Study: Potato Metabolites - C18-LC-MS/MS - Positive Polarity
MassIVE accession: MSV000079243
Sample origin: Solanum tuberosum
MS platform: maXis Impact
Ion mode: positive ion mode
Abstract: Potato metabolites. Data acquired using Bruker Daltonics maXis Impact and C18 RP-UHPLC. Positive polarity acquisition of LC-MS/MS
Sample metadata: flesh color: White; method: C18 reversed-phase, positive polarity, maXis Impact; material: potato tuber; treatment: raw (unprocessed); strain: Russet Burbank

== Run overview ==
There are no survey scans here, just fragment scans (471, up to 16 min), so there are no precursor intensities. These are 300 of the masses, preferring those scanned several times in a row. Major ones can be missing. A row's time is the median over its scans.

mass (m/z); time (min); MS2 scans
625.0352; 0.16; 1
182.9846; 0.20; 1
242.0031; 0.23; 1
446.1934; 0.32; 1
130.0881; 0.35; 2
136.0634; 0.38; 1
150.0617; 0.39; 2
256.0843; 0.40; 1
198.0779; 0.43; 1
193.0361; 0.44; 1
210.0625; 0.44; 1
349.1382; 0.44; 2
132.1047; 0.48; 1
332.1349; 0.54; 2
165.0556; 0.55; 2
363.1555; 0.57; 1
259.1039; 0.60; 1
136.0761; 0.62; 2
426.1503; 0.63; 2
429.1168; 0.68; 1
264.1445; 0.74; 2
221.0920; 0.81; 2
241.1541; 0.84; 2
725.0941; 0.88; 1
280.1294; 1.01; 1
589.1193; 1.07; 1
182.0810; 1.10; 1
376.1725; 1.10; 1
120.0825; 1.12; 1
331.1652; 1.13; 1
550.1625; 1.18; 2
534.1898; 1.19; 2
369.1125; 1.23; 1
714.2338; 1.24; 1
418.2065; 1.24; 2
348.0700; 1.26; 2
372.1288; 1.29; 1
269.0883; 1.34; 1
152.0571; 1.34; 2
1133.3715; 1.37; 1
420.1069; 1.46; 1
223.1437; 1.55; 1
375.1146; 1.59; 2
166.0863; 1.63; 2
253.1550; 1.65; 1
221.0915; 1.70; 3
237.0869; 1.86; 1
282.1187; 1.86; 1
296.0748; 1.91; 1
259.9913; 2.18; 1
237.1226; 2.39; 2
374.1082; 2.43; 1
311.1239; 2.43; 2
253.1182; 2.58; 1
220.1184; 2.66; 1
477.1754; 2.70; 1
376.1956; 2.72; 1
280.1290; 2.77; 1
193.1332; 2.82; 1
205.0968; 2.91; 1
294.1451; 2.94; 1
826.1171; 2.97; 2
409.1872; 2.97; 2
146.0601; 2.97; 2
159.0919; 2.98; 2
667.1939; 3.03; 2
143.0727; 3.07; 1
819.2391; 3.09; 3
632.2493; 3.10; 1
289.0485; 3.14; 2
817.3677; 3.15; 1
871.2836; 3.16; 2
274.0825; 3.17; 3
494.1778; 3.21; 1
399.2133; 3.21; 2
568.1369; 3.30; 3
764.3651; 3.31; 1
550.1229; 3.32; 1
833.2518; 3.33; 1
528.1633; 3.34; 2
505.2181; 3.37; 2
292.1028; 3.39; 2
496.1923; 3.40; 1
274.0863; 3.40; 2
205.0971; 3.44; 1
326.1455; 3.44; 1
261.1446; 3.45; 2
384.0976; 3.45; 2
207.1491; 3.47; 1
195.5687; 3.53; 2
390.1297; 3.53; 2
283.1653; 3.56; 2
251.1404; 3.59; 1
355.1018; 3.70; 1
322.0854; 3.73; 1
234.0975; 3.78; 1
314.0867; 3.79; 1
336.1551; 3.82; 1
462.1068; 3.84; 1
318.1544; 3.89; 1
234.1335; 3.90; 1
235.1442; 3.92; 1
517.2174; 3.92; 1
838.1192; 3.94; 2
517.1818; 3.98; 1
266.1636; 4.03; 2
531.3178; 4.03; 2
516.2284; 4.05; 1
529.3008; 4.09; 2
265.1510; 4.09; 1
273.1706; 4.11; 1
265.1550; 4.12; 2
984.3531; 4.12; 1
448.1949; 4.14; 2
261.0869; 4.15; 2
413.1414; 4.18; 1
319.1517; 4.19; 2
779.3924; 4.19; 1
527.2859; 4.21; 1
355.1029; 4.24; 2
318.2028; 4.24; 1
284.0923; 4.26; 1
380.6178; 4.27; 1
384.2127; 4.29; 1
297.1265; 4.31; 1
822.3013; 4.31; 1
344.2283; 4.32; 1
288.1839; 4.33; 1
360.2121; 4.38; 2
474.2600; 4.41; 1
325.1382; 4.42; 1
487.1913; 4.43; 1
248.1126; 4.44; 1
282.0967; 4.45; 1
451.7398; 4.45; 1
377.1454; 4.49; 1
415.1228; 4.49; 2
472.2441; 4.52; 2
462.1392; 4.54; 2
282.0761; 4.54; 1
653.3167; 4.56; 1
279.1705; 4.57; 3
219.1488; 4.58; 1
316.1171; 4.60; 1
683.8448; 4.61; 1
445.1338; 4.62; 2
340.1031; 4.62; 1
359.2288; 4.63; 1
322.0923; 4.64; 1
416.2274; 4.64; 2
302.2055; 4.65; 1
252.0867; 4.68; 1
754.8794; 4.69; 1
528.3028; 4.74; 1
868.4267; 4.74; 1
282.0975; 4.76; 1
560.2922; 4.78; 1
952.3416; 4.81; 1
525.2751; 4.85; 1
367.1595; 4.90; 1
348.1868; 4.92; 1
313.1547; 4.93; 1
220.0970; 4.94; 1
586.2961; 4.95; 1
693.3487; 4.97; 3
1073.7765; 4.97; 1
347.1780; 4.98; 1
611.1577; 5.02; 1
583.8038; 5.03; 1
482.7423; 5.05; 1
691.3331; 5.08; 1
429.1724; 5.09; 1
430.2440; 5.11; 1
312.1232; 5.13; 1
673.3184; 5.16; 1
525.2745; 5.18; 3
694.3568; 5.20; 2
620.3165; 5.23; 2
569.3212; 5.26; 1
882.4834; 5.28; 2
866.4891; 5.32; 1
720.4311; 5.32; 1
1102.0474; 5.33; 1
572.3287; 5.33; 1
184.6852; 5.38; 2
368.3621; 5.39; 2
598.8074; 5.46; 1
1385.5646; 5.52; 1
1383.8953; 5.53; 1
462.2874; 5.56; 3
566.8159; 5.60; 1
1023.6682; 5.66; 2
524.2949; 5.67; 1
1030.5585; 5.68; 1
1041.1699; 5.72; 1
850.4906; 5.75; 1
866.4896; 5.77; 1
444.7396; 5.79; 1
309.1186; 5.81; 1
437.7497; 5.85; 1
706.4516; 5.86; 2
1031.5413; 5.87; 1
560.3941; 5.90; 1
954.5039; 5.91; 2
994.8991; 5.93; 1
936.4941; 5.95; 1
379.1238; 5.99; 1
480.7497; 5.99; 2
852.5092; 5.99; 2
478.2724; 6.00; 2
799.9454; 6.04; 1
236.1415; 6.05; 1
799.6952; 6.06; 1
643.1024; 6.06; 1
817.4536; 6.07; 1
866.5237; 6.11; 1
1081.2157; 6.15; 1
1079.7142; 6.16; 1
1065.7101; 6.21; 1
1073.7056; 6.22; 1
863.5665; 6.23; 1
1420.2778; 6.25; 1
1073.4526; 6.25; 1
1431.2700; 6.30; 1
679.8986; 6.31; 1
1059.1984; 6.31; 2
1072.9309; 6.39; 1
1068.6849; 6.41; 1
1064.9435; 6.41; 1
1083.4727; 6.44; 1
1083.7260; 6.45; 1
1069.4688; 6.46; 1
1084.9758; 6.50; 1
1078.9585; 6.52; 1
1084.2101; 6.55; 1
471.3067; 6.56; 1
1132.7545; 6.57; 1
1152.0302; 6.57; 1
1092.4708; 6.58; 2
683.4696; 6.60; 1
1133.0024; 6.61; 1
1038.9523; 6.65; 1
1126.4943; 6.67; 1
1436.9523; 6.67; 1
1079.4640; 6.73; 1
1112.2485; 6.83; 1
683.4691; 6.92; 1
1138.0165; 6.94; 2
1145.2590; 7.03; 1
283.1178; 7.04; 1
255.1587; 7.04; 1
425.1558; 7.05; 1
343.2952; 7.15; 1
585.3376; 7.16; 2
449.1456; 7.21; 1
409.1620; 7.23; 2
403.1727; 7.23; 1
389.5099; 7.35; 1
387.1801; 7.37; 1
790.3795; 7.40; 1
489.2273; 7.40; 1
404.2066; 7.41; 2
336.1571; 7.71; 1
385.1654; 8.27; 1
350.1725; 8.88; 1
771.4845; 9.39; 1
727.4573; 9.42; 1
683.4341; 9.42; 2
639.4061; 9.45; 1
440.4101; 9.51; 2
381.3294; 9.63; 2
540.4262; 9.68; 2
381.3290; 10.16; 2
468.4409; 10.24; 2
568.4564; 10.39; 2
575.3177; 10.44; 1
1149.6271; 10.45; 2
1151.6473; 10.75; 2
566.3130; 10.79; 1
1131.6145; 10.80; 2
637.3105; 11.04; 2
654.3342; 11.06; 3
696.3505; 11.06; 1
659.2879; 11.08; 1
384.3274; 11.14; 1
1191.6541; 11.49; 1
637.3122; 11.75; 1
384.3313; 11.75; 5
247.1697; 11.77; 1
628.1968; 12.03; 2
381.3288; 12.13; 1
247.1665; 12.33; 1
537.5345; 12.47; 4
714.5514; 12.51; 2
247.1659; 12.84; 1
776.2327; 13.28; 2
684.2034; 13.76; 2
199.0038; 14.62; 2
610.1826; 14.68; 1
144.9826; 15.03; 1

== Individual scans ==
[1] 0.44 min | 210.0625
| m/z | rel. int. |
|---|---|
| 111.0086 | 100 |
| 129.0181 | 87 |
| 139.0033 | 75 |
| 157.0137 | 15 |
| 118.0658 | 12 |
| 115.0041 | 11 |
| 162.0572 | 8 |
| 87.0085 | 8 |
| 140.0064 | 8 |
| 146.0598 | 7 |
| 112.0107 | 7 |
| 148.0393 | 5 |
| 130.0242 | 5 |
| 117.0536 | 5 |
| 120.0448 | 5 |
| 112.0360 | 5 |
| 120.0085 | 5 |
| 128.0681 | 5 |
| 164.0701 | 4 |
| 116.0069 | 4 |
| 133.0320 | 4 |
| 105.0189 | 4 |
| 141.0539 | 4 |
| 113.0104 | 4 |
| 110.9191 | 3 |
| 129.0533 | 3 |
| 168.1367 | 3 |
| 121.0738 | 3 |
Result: [M+NH4]+ of C6H8O7, probably Citric acid, O=C(O)CC(O)(CC(=O)O)C(=O)O. Class: Carboxylic acids and derivatives.
Assigned peaks: 157.0137 C6H5O5+ (loss of 2 H2O + NH3); 129.0181 C5H5O4+; 117.0536 C5H9O3+ (loss of CH3NO4); 111.0086 C5H3O3+; 87.0085 C3H3O3+
Chance of each structure for C6H8O7 [M+NH4]+: Citric acid, O=C(O)CC(O)(CC(=O)O)C(=O)O, p=0.76; none of these, p=0.24

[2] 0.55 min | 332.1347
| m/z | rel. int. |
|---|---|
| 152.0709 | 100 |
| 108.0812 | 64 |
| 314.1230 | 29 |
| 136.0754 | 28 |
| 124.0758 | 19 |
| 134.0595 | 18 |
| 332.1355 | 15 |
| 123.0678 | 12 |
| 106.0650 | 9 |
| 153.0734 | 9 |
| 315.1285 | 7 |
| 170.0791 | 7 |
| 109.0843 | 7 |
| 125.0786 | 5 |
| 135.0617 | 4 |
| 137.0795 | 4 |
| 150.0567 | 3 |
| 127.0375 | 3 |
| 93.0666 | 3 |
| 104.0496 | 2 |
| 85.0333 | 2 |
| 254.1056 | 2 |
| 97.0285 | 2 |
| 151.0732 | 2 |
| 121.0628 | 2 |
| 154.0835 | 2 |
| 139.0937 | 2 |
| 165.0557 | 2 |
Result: Tentatively Pyridoxine + O-Hex, Cc1ncc(COC2OC(CO)C(O)C(O)C2O)c(CO)c1O or a related isomer (C14H21NO8, [M+H]+).
Assigned peaks: 332.1355 C14H22NO8+ (precursor); 314.1230 C14H20NO7+ (loss of H2O); 152.0709 C8H10NO2+; 136.0754 C8H10NO+; 134.0595 C8H8NO+; 124.0758 C7H10NO+; 123.0678 C7H9NO+•; 108.0812 C7H10N+; 106.0650 C7H8N+
Chance of each structure for C14H21NO8 [M+H]+: Pyridoxine + O-Hex, Cc1ncc(COC2OC(CO)C(O)C(O)C2O)c(CO)c1O, p=0.24; Cc1ncc(COCC2OC(O)C(O)C(O)C2O)c(CO)c1O, p=0.06; Cc1ncc(COC2(CO)OC(CO)C(O)C2O)c(CO)c1O, p=0.04; none of these, p=0.66

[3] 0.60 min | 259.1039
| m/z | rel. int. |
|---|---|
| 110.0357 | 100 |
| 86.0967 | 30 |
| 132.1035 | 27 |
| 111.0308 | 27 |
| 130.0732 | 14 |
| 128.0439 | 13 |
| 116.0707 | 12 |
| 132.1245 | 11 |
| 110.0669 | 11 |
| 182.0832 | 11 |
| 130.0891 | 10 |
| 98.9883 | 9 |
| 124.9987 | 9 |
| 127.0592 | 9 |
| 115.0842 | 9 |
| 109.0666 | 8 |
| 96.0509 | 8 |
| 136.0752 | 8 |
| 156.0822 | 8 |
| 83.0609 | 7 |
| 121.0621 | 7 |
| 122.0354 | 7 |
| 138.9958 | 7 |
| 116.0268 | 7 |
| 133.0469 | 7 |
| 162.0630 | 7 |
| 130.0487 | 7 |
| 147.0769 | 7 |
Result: [M+H]+ of C9H14N4O5; best candidate, uncertain: Acadesine, NC(=O)c1ncn(C2OC(CO)C(O)C2O)c1N.
Assigned peaks: 147.0769 C5H11N2O3+; 136.0752 C8H10NO+; 124.9987 C4HN2O3+; 122.0354 C5H4N3O+; 121.0621 C3H9N2O3+; 116.0707 C5H10NO2+; 110.0357 C4H4N3O+; 86.0967 C5H12N+; 83.0609 C4H7N2+
Chance of each structure for C9H14N4O5 [M+H]+: Acadesine, NC(=O)c1ncn(C2OC(CO)C(O)C2O)c1N, p=0.56; none of these, p=0.44

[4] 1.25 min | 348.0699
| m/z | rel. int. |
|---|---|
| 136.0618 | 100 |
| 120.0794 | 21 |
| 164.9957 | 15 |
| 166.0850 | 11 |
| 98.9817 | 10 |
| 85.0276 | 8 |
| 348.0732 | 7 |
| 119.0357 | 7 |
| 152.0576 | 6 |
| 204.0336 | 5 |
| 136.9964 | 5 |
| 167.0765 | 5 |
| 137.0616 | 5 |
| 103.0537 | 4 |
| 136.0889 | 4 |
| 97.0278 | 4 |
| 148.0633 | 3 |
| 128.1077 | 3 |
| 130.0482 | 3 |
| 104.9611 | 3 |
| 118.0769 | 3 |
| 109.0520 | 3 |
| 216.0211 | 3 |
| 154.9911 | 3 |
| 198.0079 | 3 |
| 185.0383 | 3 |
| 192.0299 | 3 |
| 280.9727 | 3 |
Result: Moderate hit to 3'-AMP, C1(O)C(OP(=O)(O)O)C(CO)OC1n1cnc2c(N)ncnc21; C10H14N5O7P as [M+H]+. The formula is firmer than the structure. Belongs to Nucleosides, nucleotides, and analogues / Ribonucleoside 3'-phosphates.
Assigned peaks: 348.0732 C10H15N5O7P+ (precursor); 119.0357 C5H3N4+; 97.0278 C5H5O2+; 85.0276 C4H5O2+

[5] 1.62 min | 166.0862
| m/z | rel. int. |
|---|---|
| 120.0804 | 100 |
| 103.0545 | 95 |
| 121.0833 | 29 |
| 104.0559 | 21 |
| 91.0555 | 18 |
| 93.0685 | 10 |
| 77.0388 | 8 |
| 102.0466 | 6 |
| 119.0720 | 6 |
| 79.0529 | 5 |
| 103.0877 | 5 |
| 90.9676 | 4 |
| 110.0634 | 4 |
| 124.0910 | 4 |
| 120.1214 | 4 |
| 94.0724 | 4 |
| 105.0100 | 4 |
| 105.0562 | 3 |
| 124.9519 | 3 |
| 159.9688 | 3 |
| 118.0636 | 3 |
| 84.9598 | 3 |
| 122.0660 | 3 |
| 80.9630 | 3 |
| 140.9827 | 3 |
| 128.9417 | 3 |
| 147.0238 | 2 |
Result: [M+H]+ of C9H11NO2; best candidate, uncertain: Phenylalanine, NC(Cc1ccccc1)C(=O)O.
Assigned peaks: 120.0804 C8H10N+ (loss of CH2O2); 103.0545 C8H7+ (loss of CH5NO2); 91.0555 C7H7+ (loss of C2H5NO2); 77.0388 C6H5+ (loss of C3H7NO2)
Chance of each structure for C9H11NO2 [M+H]+: Phenylalanine, NC(Cc1ccccc1)C(=O)O, p=0.66; none of these, p=0.34

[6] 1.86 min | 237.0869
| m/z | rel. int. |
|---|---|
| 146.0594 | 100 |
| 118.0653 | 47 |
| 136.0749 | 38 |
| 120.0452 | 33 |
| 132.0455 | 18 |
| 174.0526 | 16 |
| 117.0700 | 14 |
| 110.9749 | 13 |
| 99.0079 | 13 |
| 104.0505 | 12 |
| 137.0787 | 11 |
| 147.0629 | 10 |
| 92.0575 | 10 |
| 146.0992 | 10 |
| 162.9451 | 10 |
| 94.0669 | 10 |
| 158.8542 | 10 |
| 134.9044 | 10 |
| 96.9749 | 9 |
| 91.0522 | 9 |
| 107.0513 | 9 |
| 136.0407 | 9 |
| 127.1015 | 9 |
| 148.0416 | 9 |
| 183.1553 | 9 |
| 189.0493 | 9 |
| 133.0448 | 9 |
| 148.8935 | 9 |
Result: [M+H]+ of C11H12N2O4; best candidate, uncertain: Formylkynurenine, NC(CC(=O)c1ccccc1NC=O)C(=O)O.
Assigned peaks: 146.0594 C9H8NO+ (loss of C2H5NO3); 136.0749 C8H10NO+; 132.0455 C8H6NO+; 120.0452 C7H6NO+; 118.0653 C8H8N+; 117.0700 C9H9+; 104.0505 C7H6N+; 99.0079 C4H3O3+
Chance of each structure for C11H12N2O4 [M+H]+: Formylkynurenine, NC(CC(=O)c1ccccc1NC=O)C(=O)O, p=0.56; 4-(2-aminophenyl)-2-formamido-4-oxobutanoic acid, Nc1ccccc1C(=O)CC(NC=O)C(=O)O, p=0.07; none of these, p=0.37

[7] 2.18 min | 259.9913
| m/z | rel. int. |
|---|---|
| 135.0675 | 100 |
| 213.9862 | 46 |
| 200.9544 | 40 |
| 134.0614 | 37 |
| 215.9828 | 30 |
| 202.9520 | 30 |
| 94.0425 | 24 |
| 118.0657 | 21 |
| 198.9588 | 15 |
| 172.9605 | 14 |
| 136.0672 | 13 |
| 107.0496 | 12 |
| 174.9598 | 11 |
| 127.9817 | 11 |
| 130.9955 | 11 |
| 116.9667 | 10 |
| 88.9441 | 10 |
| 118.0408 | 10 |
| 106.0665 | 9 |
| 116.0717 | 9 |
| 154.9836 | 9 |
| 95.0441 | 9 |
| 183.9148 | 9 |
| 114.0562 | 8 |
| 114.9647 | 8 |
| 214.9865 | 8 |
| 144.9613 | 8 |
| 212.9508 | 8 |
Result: [M+H]+ of C9H10BrNO3; best candidate, uncertain: 3-Bromo-tyrosine, NC(Cc1ccc(O)c(Br)c1)C(=O)O.
Assigned peaks: 213.9862 C8H9BrNO+ (loss of CH2O2); 200.9544 C7H6BrO2+ (loss of C2H5NO); 172.9605 C6H6BrO+ (loss of C3H5NO2); 135.0675 C8H9NO+•; 118.0657 C8H8N+; 116.0717 C5H10NO2+; 114.0562 C5H8NO2+; 107.0496 C7H7O+; 94.0425 C6H6O+•
Chance of each structure for C9H10BrNO3 [M+H]+: 3-Bromo-tyrosine, NC(Cc1ccc(O)c(Br)c1)C(=O)O, p=0.69; none of these, p=0.31

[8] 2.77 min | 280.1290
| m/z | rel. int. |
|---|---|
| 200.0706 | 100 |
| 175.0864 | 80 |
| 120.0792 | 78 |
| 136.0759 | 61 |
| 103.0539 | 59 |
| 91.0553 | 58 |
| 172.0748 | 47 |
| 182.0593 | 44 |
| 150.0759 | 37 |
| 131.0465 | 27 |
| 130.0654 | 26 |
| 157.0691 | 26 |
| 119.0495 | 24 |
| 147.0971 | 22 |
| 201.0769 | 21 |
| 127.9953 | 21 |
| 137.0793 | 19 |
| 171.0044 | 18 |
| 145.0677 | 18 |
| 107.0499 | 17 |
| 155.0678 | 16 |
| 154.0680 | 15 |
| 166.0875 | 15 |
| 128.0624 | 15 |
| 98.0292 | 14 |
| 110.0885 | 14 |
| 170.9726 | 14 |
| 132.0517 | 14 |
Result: Tentatively asparaginyl-phenylalanine, NC(=O)CC(N)C(=O)NC(Cc1ccccc1)C(=O)O or a related isomer (C13H17N3O4, [M+H]+).
Assigned peaks: 200.0706 C12H10NO2+; 182.0593 C12H8NO+; 175.0864 C10H11N2O+; 172.0748 C11H10NO+; 166.0875 C9H12NO2+; 155.0678 C6H9N3O2+•; 150.0759 C5H12NO4+; 136.0759 C8H10NO+; 130.0654 C9H8N+; 128.0624 C10H8+•; 119.0495 C8H7O+; 107.0499 C7H7O+; 103.0539 C8H7+; 91.0553 C7H7+

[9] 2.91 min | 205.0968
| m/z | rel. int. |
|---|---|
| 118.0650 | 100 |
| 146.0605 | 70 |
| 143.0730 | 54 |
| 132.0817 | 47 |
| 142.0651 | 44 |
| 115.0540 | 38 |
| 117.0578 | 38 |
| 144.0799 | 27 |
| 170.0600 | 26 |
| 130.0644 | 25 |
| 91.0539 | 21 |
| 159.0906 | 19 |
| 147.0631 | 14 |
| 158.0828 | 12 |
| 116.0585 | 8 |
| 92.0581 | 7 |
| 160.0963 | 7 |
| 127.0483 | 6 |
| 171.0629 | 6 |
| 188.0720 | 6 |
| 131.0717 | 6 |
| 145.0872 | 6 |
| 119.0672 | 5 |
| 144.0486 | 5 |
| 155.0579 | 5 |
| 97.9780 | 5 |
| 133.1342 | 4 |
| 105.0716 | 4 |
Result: [M+H]+ of C11H12N2O2. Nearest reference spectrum Tryptophan, NC(Cc1c[nH]c2ccccc12)C(=O)O; the fit is partial, so an isomer is as likely.
Assigned peaks: 170.0600 C11H8NO+ (loss of H2O + NH3); 159.0906 C10H11N2+ (loss of CH2O2); 146.0605 C9H8NO+ (loss of C2H5NO); 144.0799 C10H10N+ (loss of CH3NO2); 143.0730 C10H9N+•; 142.0651 C10H8N+ (loss of CH5NO2); 132.0817 C9H10N+ (loss of C2H3NO2); 130.0644 C9H8N+ (loss of C2H5NO2); 118.0650 C8H8N+ (loss of C3H5NO2); 117.0578 C8H7N+•; 115.0540 C9H7+ (loss of C2H6N2O2); 91.0539 C7H7+

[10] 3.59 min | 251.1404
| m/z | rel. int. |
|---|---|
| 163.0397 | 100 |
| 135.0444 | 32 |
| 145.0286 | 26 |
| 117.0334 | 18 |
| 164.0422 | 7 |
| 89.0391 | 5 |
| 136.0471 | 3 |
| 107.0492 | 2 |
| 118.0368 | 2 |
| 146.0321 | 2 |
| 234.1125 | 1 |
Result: [M+H]+ of C13H18N2O3, probably Caffeoyl putrescin, NCCCCNC(=O)C=Cc1ccc(O)c(O)c1. Class: Cinnamic acids and derivatives.
Assigned peaks: 163.0397 C9H7O3+ caffeoyl acylium; 135.0444 C8H7O2+ (piece *C=Cc1ccc(O)c(O)c1); 117.0334 C8H5O+; 89.0391 C7H5+
Chance of each structure for C13H18N2O3 [M+H]+: Caffeoyl putrescin, NCCCCNC(=O)C=Cc1ccc(O)c(O)c1, p=0.88; none of these, p=0.12

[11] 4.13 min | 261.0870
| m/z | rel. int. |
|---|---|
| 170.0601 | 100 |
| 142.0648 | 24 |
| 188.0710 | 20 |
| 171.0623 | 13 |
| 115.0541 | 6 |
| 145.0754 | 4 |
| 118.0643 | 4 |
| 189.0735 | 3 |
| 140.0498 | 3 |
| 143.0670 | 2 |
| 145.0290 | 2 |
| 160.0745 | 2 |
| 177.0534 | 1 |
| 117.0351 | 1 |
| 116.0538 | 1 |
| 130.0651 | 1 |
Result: [M+H]+ of C13H12N2O4; best candidate, uncertain: O=C(O)C1Cc2c([nH]c3ccccc23)C(C(=O)O)N1.
Assigned peaks: 188.0710 C11H10NO2+ (loss of C2H3NO2); 170.0601 C11H8NO+ (loss of C2H5NO3); 145.0754 C9H9N2+; 142.0648 C10H8N+; 115.0541 C9H7+
Chance of each structure for C13H12N2O4 [M+H]+: O=C(O)C1Cc2c([nH]c3ccccc23)C(C(=O)O)N1, p=0.59; none of these, p=0.41

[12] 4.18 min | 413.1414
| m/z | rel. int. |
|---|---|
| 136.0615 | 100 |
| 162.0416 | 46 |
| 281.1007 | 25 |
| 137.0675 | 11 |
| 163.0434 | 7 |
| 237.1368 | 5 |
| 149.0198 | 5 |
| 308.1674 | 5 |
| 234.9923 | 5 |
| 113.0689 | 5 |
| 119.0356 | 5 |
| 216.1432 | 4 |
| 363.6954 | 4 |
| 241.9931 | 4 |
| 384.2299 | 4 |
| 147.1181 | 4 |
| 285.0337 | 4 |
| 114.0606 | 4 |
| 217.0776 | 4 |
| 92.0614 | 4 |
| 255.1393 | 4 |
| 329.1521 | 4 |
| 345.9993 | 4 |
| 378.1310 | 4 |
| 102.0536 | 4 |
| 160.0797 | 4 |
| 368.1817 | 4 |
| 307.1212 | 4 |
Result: [M+H]+ of C15H20N6O8, probably N6-Threonylcarbamoyladenosine, CC(O)C(NC(=O)Nc1ncnc2c1ncn2C1OC(CO)C(O)C1O)C(=O)O.
Assigned peaks: 281.1007 C10H13N6O4+ (piece *n1cnc2c(NC(=O)NC(C(=O)O)C(C)O)ncnc21); 162.0416 C6H4N5O+; 147.1181 C11H15+; 119.0356 C5H3N4+
Chance of each structure for C15H20N6O8 [M+H]+: N6-Threonylcarbamoyladenosine, CC(O)C(NC(=O)Nc1ncnc2c1ncn2C1OC(CO)C(O)C1O)C(=O)O, p=0.79; CC(O)C(NC(=O)N(c1ncnc2nc[nH]c12)C1OC(CO)C(O)C1O)C(=O)O, p=0.07; none of these, p=0.14

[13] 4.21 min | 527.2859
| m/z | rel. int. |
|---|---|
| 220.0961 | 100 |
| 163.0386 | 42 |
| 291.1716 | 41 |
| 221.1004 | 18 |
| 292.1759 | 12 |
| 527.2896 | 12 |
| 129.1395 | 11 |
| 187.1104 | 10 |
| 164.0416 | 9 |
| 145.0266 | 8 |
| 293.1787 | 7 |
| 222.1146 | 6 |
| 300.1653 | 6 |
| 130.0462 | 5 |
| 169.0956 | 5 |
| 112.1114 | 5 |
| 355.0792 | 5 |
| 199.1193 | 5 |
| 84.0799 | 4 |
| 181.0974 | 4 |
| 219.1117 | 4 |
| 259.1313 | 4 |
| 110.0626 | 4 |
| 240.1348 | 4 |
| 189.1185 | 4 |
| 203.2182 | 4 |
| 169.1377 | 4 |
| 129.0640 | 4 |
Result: [M+H]+ of C28H38N4O6; best candidate, uncertain: O=C(C=Cc1ccc(O)c(O)c1)NCCCNCCCCNCCCNC(=O)C=Cc1ccc(O)c(O)c1. Class: Cinnamic acids and derivatives.
Assigned peaks: 527.2896 C28H39N4O6+ (precursor); 291.1716 C16H23N2O3+; 240.1348 C11H18N3O3+; 220.0961 C12H14NO3+; 219.1117 C12H15N2O2+; 199.1193 C8H15N4O2+; 181.0974 C9H13N2O2+; 163.0386 C9H7O3+; 129.1395 C7H17N2+; 112.1114 C7H14N+; 84.0799 C5H10N+
Chance of each structure for C28H38N4O6 [M+H]+: O=C(C=Cc1ccc(O)c(O)c1)NCCCNCCCCNCCCNC(=O)C=Cc1ccc(O)c(O)c1, p=0.59; NCCCNCCCCN(CCCNC(=O)C=Cc1ccc(O)c(O)c1)C(=O)C=Cc1ccc(O)c(O)c1, p=0.04; NCCCN(CCCCN(CCCN)C(=O)C=Cc1ccc(O)c(O)c1)C(=O)C=Cc1ccc(O)c(O)c1, p=0.04; none of these, p=0.33

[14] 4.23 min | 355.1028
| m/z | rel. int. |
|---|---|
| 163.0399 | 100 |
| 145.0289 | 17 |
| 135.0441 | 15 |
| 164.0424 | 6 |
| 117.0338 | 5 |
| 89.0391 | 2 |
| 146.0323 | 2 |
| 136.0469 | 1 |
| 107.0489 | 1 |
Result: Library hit: Chlorogenic Acid; C16H18O9; [M+H]+; O=C(C=Cc1ccc(O)c(O)c1)OC1CC(O)(C(=O)O)CC(O)C1O. The spectrum does not separate it from Cryptochlorogenic acid (O=C(C=Cc1ccc(O)c(O)c1)OC1C(O)CC(O)(C(=O)O)CC1O). Belongs to Organooxygen compounds.
Assigned peaks: 163.0399 C9H7O3+; 145.0289 C9H5O2+; 135.0441 C8H7O2+; 117.0338 C8H5O+; 89.0391 C7H5+

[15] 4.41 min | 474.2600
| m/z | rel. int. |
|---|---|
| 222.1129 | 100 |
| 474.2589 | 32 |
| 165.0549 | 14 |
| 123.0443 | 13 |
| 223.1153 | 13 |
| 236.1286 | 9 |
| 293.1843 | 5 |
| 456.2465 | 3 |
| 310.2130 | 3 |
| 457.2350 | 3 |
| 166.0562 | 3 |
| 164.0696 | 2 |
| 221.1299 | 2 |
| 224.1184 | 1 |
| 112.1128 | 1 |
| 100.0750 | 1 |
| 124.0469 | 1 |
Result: [M+H]+ of C25H35N3O6, probably Di-dihydrocaffeoyl spermidine, O=C(CCc1ccc(O)c(O)c1)NCCCCNCCCNC(=O)CCc1ccc(O)c(O)c1.
Assigned peaks: 474.2589 C25H36N3O6+ (precursor); 293.1843 C16H25N2O3+; 236.1286 C13H18NO3+ (piece *CCCCNC(=O)CCc1ccc(O)c(O)c1); 222.1129 C12H16NO3+ (piece *CCCNC(=O)CCc1ccc(O)c(O)c1); 165.0549 C9H9O3+ (piece *C(=O)CCc1ccc(O)c(O)c1); 123.0443 C7H7O2+ (piece *Cc1ccc(O)c(O)c1)
Chance of each structure for C25H35N3O6 [M+H]+: Di-dihydrocaffeoyl spermidine, O=C(CCc1ccc(O)c(O)c1)NCCCCNCCCNC(=O)CCc1ccc(O)c(O)c1, p=0.81; NCCCCN(CCCNC(=O)CCc1ccc(O)c(O)c1)C(=O)CCc1ccc(O)c(O)c1, p=0.06; NCCCNCCCCN(C(=O)CCc1ccc(O)c(O)c1)C(=O)CCc1ccc(O)c(O)c1, p=0.03; NCCCN(CCCCNC(=O)CCc1ccc(O)c(O)c1)C(=O)CCc1ccc(O)c(O)c1, p=0.03; none of these, p=0.07

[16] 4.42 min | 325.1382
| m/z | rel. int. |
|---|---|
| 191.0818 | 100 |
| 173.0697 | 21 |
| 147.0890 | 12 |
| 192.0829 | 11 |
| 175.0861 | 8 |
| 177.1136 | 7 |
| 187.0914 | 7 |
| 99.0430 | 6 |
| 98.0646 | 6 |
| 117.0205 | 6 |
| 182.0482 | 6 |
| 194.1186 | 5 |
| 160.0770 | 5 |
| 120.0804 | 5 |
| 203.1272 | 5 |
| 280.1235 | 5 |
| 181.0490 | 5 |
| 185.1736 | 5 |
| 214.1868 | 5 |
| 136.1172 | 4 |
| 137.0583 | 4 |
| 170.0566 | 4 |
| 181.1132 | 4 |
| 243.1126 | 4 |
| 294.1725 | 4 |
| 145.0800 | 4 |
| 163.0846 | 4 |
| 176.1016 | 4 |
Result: Tentatively Quinoxalinedione + 2Methyl +, Cc1cc2[nH]c(=O)c(=O)n(CC(O)C(O)C(O)CO)c2cc1C or a related isomer (C15H20N2O6, [M+H]+).
Assigned peaks: 243.1126 C14H15N2O2+; 194.1186 C11H16NO2+; 191.0818 C10H11N2O2+; 181.0490 C9H9O4+; 175.0861 C10H11N2O+; 173.0697 C10H9N2O+; 160.0770 C10H10NO+; 120.0804 C8H10N+; 99.0430 C5H7O2+
Chance of each structure for C15H20N2O6 [M+H]+: Quinoxalinedione + 2Methyl +, Cc1cc2[nH]c(=O)c(=O)n(CC(O)C(O)C(O)CO)c2cc1C, p=0.11; Cc1cc2[nH]c(=O)c(=O)n(C(O)C(O)C(O)CCO)c2cc1C (in silico), p=0.11; none of these, p=0.78

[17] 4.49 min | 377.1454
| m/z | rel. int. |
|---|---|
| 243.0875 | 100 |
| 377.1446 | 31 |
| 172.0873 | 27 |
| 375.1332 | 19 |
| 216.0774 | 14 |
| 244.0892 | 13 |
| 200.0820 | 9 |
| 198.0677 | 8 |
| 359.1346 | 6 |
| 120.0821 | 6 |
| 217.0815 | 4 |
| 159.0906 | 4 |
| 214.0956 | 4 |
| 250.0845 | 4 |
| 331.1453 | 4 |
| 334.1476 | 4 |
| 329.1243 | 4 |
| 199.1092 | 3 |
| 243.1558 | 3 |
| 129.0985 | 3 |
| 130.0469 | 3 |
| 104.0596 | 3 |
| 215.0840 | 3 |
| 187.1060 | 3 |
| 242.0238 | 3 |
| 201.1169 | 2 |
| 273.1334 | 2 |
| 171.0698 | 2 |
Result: [M+H]+ of C17H20N4O6. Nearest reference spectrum Riboflavin, Cc1cc2nc3c(O)nc(=O)nc-3n(CC(O)C(O)C(O)CO)c2cc1C; the fit is partial, so an isomer is as likely. Class: Organoheterocyclic compounds / Pteridines and derivatives.
Assigned peaks: 377.1446 C17H21N4O6+ (precursor); 359.1346 C17H19N4O5+ (loss of H2O); 200.0820 C11H10N3O+; 172.0873 C10H10N3+

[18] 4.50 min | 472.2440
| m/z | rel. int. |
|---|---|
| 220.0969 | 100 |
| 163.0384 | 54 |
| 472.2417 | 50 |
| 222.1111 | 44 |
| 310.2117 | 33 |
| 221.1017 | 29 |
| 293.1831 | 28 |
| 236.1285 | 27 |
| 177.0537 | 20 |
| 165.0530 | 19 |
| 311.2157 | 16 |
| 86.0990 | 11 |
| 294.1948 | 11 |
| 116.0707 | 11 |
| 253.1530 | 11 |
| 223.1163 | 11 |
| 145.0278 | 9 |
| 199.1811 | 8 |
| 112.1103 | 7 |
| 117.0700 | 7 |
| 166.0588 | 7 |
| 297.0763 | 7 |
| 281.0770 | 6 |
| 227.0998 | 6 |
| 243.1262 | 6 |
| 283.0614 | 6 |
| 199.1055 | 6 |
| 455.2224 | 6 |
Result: [M+H]+ of C25H33N3O6; best candidate, uncertain: O=C(C=Cc1ccc(O)c(O)c1)NCCCNCCCCNC(=O)CCc1ccc(O)c(O)c1.
Assigned peaks: 472.2417 C25H34N3O6+ (precursor); 310.2117 C16H28N3O3+; 297.0763 C17H13O5+; 294.1948 C19H24N3+; 283.0614 C16H11O5+; 281.0770 C12H13N2O6+; 253.1530 C13H21N2O3+; 236.1285 C13H18NO3+; 222.1111 C12H16NO3+; 220.0969 C12H14NO3+; 199.1811 C11H23N2O+; 165.0530 C7H7N3O2+•; 163.0384 C9H7O3+; 145.0278 C9H5O2+; 117.0700 C9H9+; 116.0707 C5H10NO2+
Chance of each structure for C25H33N3O6 [M+H]+: O=C(C=Cc1ccc(O)c(O)c1)NCCCNCCCCNC(=O)CCc1ccc(O)c(O)c1, p=0.59; none of these, p=0.41

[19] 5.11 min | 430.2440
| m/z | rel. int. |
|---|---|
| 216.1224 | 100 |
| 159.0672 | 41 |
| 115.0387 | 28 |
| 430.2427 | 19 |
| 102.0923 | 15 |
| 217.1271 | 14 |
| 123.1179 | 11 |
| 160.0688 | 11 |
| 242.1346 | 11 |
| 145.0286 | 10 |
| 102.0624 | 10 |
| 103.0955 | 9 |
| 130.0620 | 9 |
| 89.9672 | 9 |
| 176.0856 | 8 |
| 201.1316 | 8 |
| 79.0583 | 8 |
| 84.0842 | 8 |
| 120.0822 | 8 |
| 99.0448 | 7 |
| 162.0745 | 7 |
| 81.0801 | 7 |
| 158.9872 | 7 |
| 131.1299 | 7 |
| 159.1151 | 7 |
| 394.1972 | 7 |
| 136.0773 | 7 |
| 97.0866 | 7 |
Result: [M+H]+ of C21H35NO8, probably COC(=O)CCC(=O)OCCN1C(C)(C)CC(OC(=O)CCC(=O)OC)CC1(C)C. A better scan would help confirm this.
Assigned peaks: 430.2427 C21H36NO8+ (precursor); 216.1224 C10H18NO4+; 159.0672 C10H9NO+•; 145.0286 C9H5O2+; 123.1179 C9H15+; 115.0387 C5H7O3+ (piece *C(=O)CCC(=O)OC); 102.0923 C5H12NO+; 99.0448 C5H7O2+
Chance of each structure for C21H35NO8 [M+H]+: COC(=O)CCC(=O)OCCN1C(C)(C)CC(OC(=O)CCC(=O)OC)CC1(C)C, p=0.73; none of these, p=0.27

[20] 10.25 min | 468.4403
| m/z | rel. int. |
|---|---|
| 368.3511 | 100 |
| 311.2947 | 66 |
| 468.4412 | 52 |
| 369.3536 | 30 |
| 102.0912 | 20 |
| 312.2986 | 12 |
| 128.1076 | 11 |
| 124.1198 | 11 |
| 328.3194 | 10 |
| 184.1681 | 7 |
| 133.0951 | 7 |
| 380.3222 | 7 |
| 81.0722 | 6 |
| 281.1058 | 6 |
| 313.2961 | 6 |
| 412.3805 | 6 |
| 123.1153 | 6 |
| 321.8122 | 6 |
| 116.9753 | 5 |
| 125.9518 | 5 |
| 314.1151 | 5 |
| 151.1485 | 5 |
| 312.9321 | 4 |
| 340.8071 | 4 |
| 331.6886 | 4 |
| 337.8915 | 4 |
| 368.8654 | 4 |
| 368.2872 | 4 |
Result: Tentatively CCCCCCCCCCCCCCCCCC(=O)OCCN1C(C)(C)CC(O)CC1(C)C or a related isomer (C29H57NO3, [M+H]+).
Assigned peaks: 468.4412 C29H58NO3+ (precursor); 412.3805 C25H50NO3+ (loss of C4H8); 368.3511 C23H46NO2+; 328.3194 C20H42NO2+; 311.2947 C20H39O2+; 151.1485 C11H19+; 128.1076 C7H14NO+; 102.0912 C5H12NO+

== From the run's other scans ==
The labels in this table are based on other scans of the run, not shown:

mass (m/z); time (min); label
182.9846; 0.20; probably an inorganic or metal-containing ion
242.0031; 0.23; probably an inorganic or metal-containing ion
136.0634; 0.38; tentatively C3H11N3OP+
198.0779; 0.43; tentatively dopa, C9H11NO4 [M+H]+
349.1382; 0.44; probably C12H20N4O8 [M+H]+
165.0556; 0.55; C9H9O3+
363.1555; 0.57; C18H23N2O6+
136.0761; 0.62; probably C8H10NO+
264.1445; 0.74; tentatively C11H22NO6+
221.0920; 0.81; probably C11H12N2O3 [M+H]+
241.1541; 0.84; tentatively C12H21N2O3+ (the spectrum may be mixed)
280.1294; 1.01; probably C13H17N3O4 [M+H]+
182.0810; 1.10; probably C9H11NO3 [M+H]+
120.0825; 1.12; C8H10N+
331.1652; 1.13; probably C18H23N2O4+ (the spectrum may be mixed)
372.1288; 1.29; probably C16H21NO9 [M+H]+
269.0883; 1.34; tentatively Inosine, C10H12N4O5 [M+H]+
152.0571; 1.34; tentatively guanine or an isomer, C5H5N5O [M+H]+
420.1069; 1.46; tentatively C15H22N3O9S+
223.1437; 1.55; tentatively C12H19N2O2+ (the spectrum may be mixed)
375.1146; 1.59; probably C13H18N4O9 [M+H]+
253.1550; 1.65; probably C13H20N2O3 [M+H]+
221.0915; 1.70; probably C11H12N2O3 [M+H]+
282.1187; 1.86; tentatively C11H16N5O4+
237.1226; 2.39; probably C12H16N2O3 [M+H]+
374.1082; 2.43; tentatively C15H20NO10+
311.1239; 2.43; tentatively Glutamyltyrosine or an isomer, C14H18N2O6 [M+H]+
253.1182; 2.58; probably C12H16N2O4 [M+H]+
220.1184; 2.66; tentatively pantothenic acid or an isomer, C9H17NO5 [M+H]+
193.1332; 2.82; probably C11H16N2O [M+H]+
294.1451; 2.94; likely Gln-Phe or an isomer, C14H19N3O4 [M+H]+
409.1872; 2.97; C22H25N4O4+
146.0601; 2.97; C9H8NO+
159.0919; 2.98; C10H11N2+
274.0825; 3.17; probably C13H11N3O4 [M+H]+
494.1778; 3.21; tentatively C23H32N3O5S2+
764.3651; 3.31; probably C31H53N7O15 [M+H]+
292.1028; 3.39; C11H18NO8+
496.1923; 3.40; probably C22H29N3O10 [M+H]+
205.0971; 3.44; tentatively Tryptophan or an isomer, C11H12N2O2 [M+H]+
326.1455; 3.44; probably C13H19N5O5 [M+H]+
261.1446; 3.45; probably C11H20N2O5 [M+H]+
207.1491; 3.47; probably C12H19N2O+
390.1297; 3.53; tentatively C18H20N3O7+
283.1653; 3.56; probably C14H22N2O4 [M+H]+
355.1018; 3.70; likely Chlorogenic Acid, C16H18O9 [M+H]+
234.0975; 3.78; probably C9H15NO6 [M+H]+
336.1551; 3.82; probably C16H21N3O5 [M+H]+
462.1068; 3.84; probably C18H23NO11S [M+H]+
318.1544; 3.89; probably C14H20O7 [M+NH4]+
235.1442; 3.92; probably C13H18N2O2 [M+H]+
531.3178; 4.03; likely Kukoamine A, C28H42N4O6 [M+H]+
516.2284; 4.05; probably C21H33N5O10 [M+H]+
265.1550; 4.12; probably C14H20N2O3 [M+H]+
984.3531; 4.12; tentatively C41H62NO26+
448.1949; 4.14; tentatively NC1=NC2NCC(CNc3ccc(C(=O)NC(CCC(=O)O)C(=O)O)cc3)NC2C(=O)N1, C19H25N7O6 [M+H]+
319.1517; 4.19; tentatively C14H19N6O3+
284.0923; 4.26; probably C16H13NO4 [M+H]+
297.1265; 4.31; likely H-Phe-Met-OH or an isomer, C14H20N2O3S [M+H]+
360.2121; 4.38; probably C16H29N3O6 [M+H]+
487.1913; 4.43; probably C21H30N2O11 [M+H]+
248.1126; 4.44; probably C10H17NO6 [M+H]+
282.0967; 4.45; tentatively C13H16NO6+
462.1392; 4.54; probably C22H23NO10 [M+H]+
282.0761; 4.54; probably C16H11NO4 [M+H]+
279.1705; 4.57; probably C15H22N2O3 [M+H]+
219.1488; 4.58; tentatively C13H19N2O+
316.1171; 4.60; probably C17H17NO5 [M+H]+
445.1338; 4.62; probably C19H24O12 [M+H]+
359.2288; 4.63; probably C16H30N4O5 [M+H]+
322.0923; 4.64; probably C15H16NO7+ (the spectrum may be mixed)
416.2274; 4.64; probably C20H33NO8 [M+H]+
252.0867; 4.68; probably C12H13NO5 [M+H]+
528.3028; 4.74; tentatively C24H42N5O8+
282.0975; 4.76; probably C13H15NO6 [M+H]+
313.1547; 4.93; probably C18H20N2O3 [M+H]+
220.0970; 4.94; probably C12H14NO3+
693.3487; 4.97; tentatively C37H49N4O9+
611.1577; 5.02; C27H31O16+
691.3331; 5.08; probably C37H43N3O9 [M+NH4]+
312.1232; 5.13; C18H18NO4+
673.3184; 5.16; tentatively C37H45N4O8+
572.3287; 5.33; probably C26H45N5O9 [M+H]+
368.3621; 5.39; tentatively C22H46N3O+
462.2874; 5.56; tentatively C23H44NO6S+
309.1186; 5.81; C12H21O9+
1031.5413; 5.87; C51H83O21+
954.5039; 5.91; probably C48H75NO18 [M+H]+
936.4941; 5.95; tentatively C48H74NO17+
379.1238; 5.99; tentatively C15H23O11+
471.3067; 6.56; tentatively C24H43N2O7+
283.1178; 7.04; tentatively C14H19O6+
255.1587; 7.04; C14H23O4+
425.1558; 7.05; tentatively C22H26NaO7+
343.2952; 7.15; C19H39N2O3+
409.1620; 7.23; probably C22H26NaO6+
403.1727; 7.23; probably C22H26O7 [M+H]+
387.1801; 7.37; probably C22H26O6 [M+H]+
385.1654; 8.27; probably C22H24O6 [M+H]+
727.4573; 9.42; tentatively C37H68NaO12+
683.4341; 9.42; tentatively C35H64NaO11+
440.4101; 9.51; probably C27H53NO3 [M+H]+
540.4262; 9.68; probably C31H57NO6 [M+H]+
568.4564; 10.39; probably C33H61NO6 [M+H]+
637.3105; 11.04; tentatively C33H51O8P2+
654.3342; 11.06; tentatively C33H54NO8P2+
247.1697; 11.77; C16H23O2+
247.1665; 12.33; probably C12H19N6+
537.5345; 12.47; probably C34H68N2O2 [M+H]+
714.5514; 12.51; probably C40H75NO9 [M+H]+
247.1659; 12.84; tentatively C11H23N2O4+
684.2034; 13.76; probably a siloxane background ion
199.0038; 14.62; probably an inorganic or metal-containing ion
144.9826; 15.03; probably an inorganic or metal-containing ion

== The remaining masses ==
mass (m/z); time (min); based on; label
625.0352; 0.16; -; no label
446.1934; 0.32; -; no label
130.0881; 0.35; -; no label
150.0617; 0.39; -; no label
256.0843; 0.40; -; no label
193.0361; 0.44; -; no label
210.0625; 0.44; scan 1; likely Citric acid, C6H8O7 [M+NH4]+
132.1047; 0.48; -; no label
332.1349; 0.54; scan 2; tentatively Pyridoxine + O-Hex or an isomer, C14H21NO8 [M+H]+
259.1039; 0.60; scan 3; tentatively Acadesine, C9H14N4O5 [M+H]+
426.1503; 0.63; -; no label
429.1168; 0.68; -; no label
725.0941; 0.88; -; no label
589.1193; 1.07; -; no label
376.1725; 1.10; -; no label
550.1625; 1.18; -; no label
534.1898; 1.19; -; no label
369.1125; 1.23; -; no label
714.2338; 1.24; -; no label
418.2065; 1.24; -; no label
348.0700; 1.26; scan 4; tentatively 3'-AMP or an isomer, C10H14N5O7P [M+H]+
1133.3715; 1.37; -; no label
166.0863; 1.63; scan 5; tentatively Phenylalanine, C9H11NO2 [M+H]+
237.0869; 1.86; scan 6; tentatively Formylkynurenine, C11H12N2O4 [M+H]+
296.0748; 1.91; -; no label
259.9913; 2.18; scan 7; tentatively 3-Bromo-tyrosine, C9H10BrNO3 [M+H]+
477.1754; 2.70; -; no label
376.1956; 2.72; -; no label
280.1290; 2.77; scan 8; tentatively asparaginyl-phenylalanine or an isomer, C13H17N3O4 [M+H]+
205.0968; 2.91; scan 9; tentatively Tryptophan or an isomer, C11H12N2O2 [M+H]+
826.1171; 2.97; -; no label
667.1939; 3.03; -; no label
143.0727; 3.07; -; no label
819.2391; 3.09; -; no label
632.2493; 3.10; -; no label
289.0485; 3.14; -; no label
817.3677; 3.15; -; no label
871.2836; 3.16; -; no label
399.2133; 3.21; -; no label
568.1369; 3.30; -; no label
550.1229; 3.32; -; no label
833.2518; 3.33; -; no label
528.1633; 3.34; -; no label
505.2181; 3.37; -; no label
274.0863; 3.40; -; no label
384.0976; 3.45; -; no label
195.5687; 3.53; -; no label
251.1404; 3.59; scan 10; likely Caffeoyl putrescin, C13H18N2O3 [M+H]+
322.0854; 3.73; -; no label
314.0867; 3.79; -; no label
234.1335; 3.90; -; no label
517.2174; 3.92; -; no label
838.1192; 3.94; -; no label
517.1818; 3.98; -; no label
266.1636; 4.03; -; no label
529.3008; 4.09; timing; probably [2M+H]+ of the molecule that gives 265.1550 (C14H20N2O3)
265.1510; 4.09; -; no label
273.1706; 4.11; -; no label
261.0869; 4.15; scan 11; tentatively O=C(O)C1Cc2c([nH]c3ccccc23)C(C(=O)O)N1, C13H12N2O4 [M+H]+
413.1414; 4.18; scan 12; likely N6-Threonylcarbamoyladenosine, C15H20N6O8 [M+H]+
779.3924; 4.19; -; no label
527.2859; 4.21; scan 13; tentatively O=C(C=Cc1ccc(O)c(O)c1)NCCCNCCCCNCCCNC(=O)C=Cc1ccc(O)c(O)c1, C28H38N4O6 [M+H]+
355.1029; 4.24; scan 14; putatively Chlorogenic Acid or an isomer, C16H18O9 [M+H]+
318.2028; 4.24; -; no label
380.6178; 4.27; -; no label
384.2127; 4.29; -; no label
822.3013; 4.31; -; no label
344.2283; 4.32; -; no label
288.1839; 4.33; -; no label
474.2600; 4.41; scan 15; likely Di-dihydrocaffeoyl spermidine, C25H35N3O6 [M+H]+
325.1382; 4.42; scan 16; tentatively Quinoxalinedione + 2Methyl + or an isomer, C15H20N2O6 [M+H]+
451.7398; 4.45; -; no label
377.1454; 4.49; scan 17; tentatively Riboflavin or an isomer, C17H20N4O6 [M+H]+
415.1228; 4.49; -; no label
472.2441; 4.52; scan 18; tentatively O=C(C=Cc1ccc(O)c(O)c1)NCCCNCCCCNC(=O)CCc1ccc(O)c(O)c1, C25H33N3O6 [M+H]+
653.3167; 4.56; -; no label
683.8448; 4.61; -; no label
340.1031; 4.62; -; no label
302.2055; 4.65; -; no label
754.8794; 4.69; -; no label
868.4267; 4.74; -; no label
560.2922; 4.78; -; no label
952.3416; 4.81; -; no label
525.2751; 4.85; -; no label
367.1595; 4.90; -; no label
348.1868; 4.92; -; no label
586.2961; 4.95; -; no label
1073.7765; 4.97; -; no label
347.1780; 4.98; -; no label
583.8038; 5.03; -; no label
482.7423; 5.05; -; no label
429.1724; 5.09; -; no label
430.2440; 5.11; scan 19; likely COC(=O)CCC(=O)OCCN1C(C)(C)CC(OC(=O)CCC(=O)OC)CC1(C)C, C21H35NO8 [M+H]+, usually a lab contaminant
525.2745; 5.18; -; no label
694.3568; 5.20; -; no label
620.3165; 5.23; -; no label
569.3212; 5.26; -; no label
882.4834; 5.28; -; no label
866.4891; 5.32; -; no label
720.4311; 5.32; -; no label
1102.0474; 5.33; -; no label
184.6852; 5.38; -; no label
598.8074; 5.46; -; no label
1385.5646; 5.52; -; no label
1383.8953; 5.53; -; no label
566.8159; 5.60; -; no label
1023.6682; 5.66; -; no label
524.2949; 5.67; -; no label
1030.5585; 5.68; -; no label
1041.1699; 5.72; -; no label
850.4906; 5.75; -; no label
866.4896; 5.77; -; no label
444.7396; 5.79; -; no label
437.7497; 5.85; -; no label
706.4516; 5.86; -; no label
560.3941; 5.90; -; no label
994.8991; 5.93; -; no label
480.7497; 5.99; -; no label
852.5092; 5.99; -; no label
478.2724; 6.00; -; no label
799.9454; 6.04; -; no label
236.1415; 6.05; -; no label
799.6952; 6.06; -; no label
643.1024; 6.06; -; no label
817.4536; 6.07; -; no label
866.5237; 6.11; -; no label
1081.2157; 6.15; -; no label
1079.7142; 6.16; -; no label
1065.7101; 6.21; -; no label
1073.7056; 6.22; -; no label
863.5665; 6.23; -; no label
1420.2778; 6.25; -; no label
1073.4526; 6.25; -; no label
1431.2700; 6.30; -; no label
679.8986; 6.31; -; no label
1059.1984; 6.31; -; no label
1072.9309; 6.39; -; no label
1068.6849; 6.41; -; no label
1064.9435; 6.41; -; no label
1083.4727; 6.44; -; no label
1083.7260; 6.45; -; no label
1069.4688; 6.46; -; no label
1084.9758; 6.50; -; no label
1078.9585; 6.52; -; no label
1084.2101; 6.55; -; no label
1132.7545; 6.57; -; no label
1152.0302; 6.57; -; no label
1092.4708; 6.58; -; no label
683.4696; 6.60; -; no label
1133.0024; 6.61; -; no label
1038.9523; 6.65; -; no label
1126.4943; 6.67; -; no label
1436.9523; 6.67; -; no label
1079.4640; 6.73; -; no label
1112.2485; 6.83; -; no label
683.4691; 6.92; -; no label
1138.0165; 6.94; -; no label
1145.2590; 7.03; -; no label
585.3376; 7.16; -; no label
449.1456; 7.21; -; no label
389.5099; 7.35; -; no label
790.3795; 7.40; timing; probably [2M+NH4]+ of the molecule that gives 387.1801 (C22H26O6)
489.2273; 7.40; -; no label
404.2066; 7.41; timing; probably [M+NH4]+ of the molecule that gives 387.1801 (C22H26O6)
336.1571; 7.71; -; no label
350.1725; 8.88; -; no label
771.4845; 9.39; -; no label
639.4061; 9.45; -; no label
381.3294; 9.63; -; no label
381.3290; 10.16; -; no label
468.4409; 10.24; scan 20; tentatively CCCCCCCCCCCCCCCCCC(=O)OCCN1C(C)(C)CC(O)CC1(C)C or an isomer, C29H57NO3 [M+H]+, usually a lab contaminant
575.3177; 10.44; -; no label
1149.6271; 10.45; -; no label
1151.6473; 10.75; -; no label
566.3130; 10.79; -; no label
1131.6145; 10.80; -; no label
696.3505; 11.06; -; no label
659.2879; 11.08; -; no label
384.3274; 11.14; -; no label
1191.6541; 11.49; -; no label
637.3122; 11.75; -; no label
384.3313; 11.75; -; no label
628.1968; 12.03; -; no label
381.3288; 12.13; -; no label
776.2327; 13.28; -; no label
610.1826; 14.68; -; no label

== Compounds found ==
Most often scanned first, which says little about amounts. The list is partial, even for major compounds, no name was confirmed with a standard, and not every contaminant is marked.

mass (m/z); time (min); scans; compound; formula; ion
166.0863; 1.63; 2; tentatively Phenylalanine; C9H11NO2; [M+H]+
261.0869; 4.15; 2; tentatively O=C(O)C1Cc2c([nH]c3ccccc23)C(C(=O)O)N1; C13H12N2O4; [M+H]+
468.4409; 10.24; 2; tentatively CCCCCCCCCCCCCCCCCC(=O)OCCN1C(C)(C)CC(O)CC1(C)C or an isomer, usually a lab contaminant; C29H57NO3; [M+H]+
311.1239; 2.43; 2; tentatively Glutamyltyrosine or an isomer; C14H18N2O6; [M+H]+
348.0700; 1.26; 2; tentatively 3'-AMP or an isomer; C10H14N5O7P; [M+H]+
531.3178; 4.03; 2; likely Kukoamine A; C28H42N4O6; [M+H]+
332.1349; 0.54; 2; tentatively Pyridoxine + O-Hex or an isomer; C14H21NO8; [M+H]+
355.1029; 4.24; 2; putatively Chlorogenic Acid or an isomer; C16H18O9; [M+H]+
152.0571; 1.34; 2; tentatively guanine or an isomer; C5H5N5O; [M+H]+
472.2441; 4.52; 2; tentatively O=C(C=Cc1ccc(O)c(O)c1)NCCCNCCCCNC(=O)CCc1ccc(O)c(O)c1; C25H33N3O6; [M+H]+
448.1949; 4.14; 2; tentatively NC1=NC2NCC(CNc3ccc(C(=O)NC(CCC(=O)O)C(=O)O)cc3)NC2C(=O)N1; C19H25N7O6; [M+H]+
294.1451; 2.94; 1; likely Gln-Phe or an isomer; C14H19N3O4; [M+H]+
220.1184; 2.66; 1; tentatively pantothenic acid or an isomer; C9H17NO5; [M+H]+
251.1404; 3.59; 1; likely Caffeoyl putrescin; C13H18N2O3; [M+H]+
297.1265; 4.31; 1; likely H-Phe-Met-OH or an isomer; C14H20N2O3S; [M+H]+
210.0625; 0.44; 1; likely Citric acid; C6H8O7; [M+NH4]+
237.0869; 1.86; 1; tentatively Formylkynurenine; C11H12N2O4; [M+H]+
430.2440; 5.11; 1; likely COC(=O)CCC(=O)OCCN1C(C)(C)CC(OC(=O)CCC(=O)OC)CC1(C)C, usually a lab contaminant; C21H35NO8; [M+H]+
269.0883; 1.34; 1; tentatively Inosine; C10H12N4O5; [M+H]+
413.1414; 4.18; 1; likely N6-Threonylcarbamoyladenosine; C15H20N6O8; [M+H]+
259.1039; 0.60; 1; tentatively Acadesine; C9H14N4O5; [M+H]+
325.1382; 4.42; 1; tentatively Quinoxalinedione + 2Methyl + or an isomer; C15H20N2O6; [M+H]+
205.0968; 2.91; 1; tentatively Tryptophan or an isomer; C11H12N2O2; [M+H]+
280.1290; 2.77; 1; tentatively asparaginyl-phenylalanine or an isomer; C13H17N3O4; [M+H]+
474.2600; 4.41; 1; likely Di-dihydrocaffeoyl spermidine; C25H35N3O6; [M+H]+
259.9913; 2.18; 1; tentatively 3-Bromo-tyrosine; C9H10BrNO3; [M+H]+
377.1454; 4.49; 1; tentatively Riboflavin or an isomer; C17H20N4O6; [M+H]+
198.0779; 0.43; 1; tentatively dopa; C9H11NO4; [M+H]+
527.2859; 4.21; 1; tentatively O=C(C=Cc1ccc(O)c(O)c1)NCCCNCCCCNCCCNC(=O)C=Cc1ccc(O)c(O)c1; C28H38N4O6; [M+H]+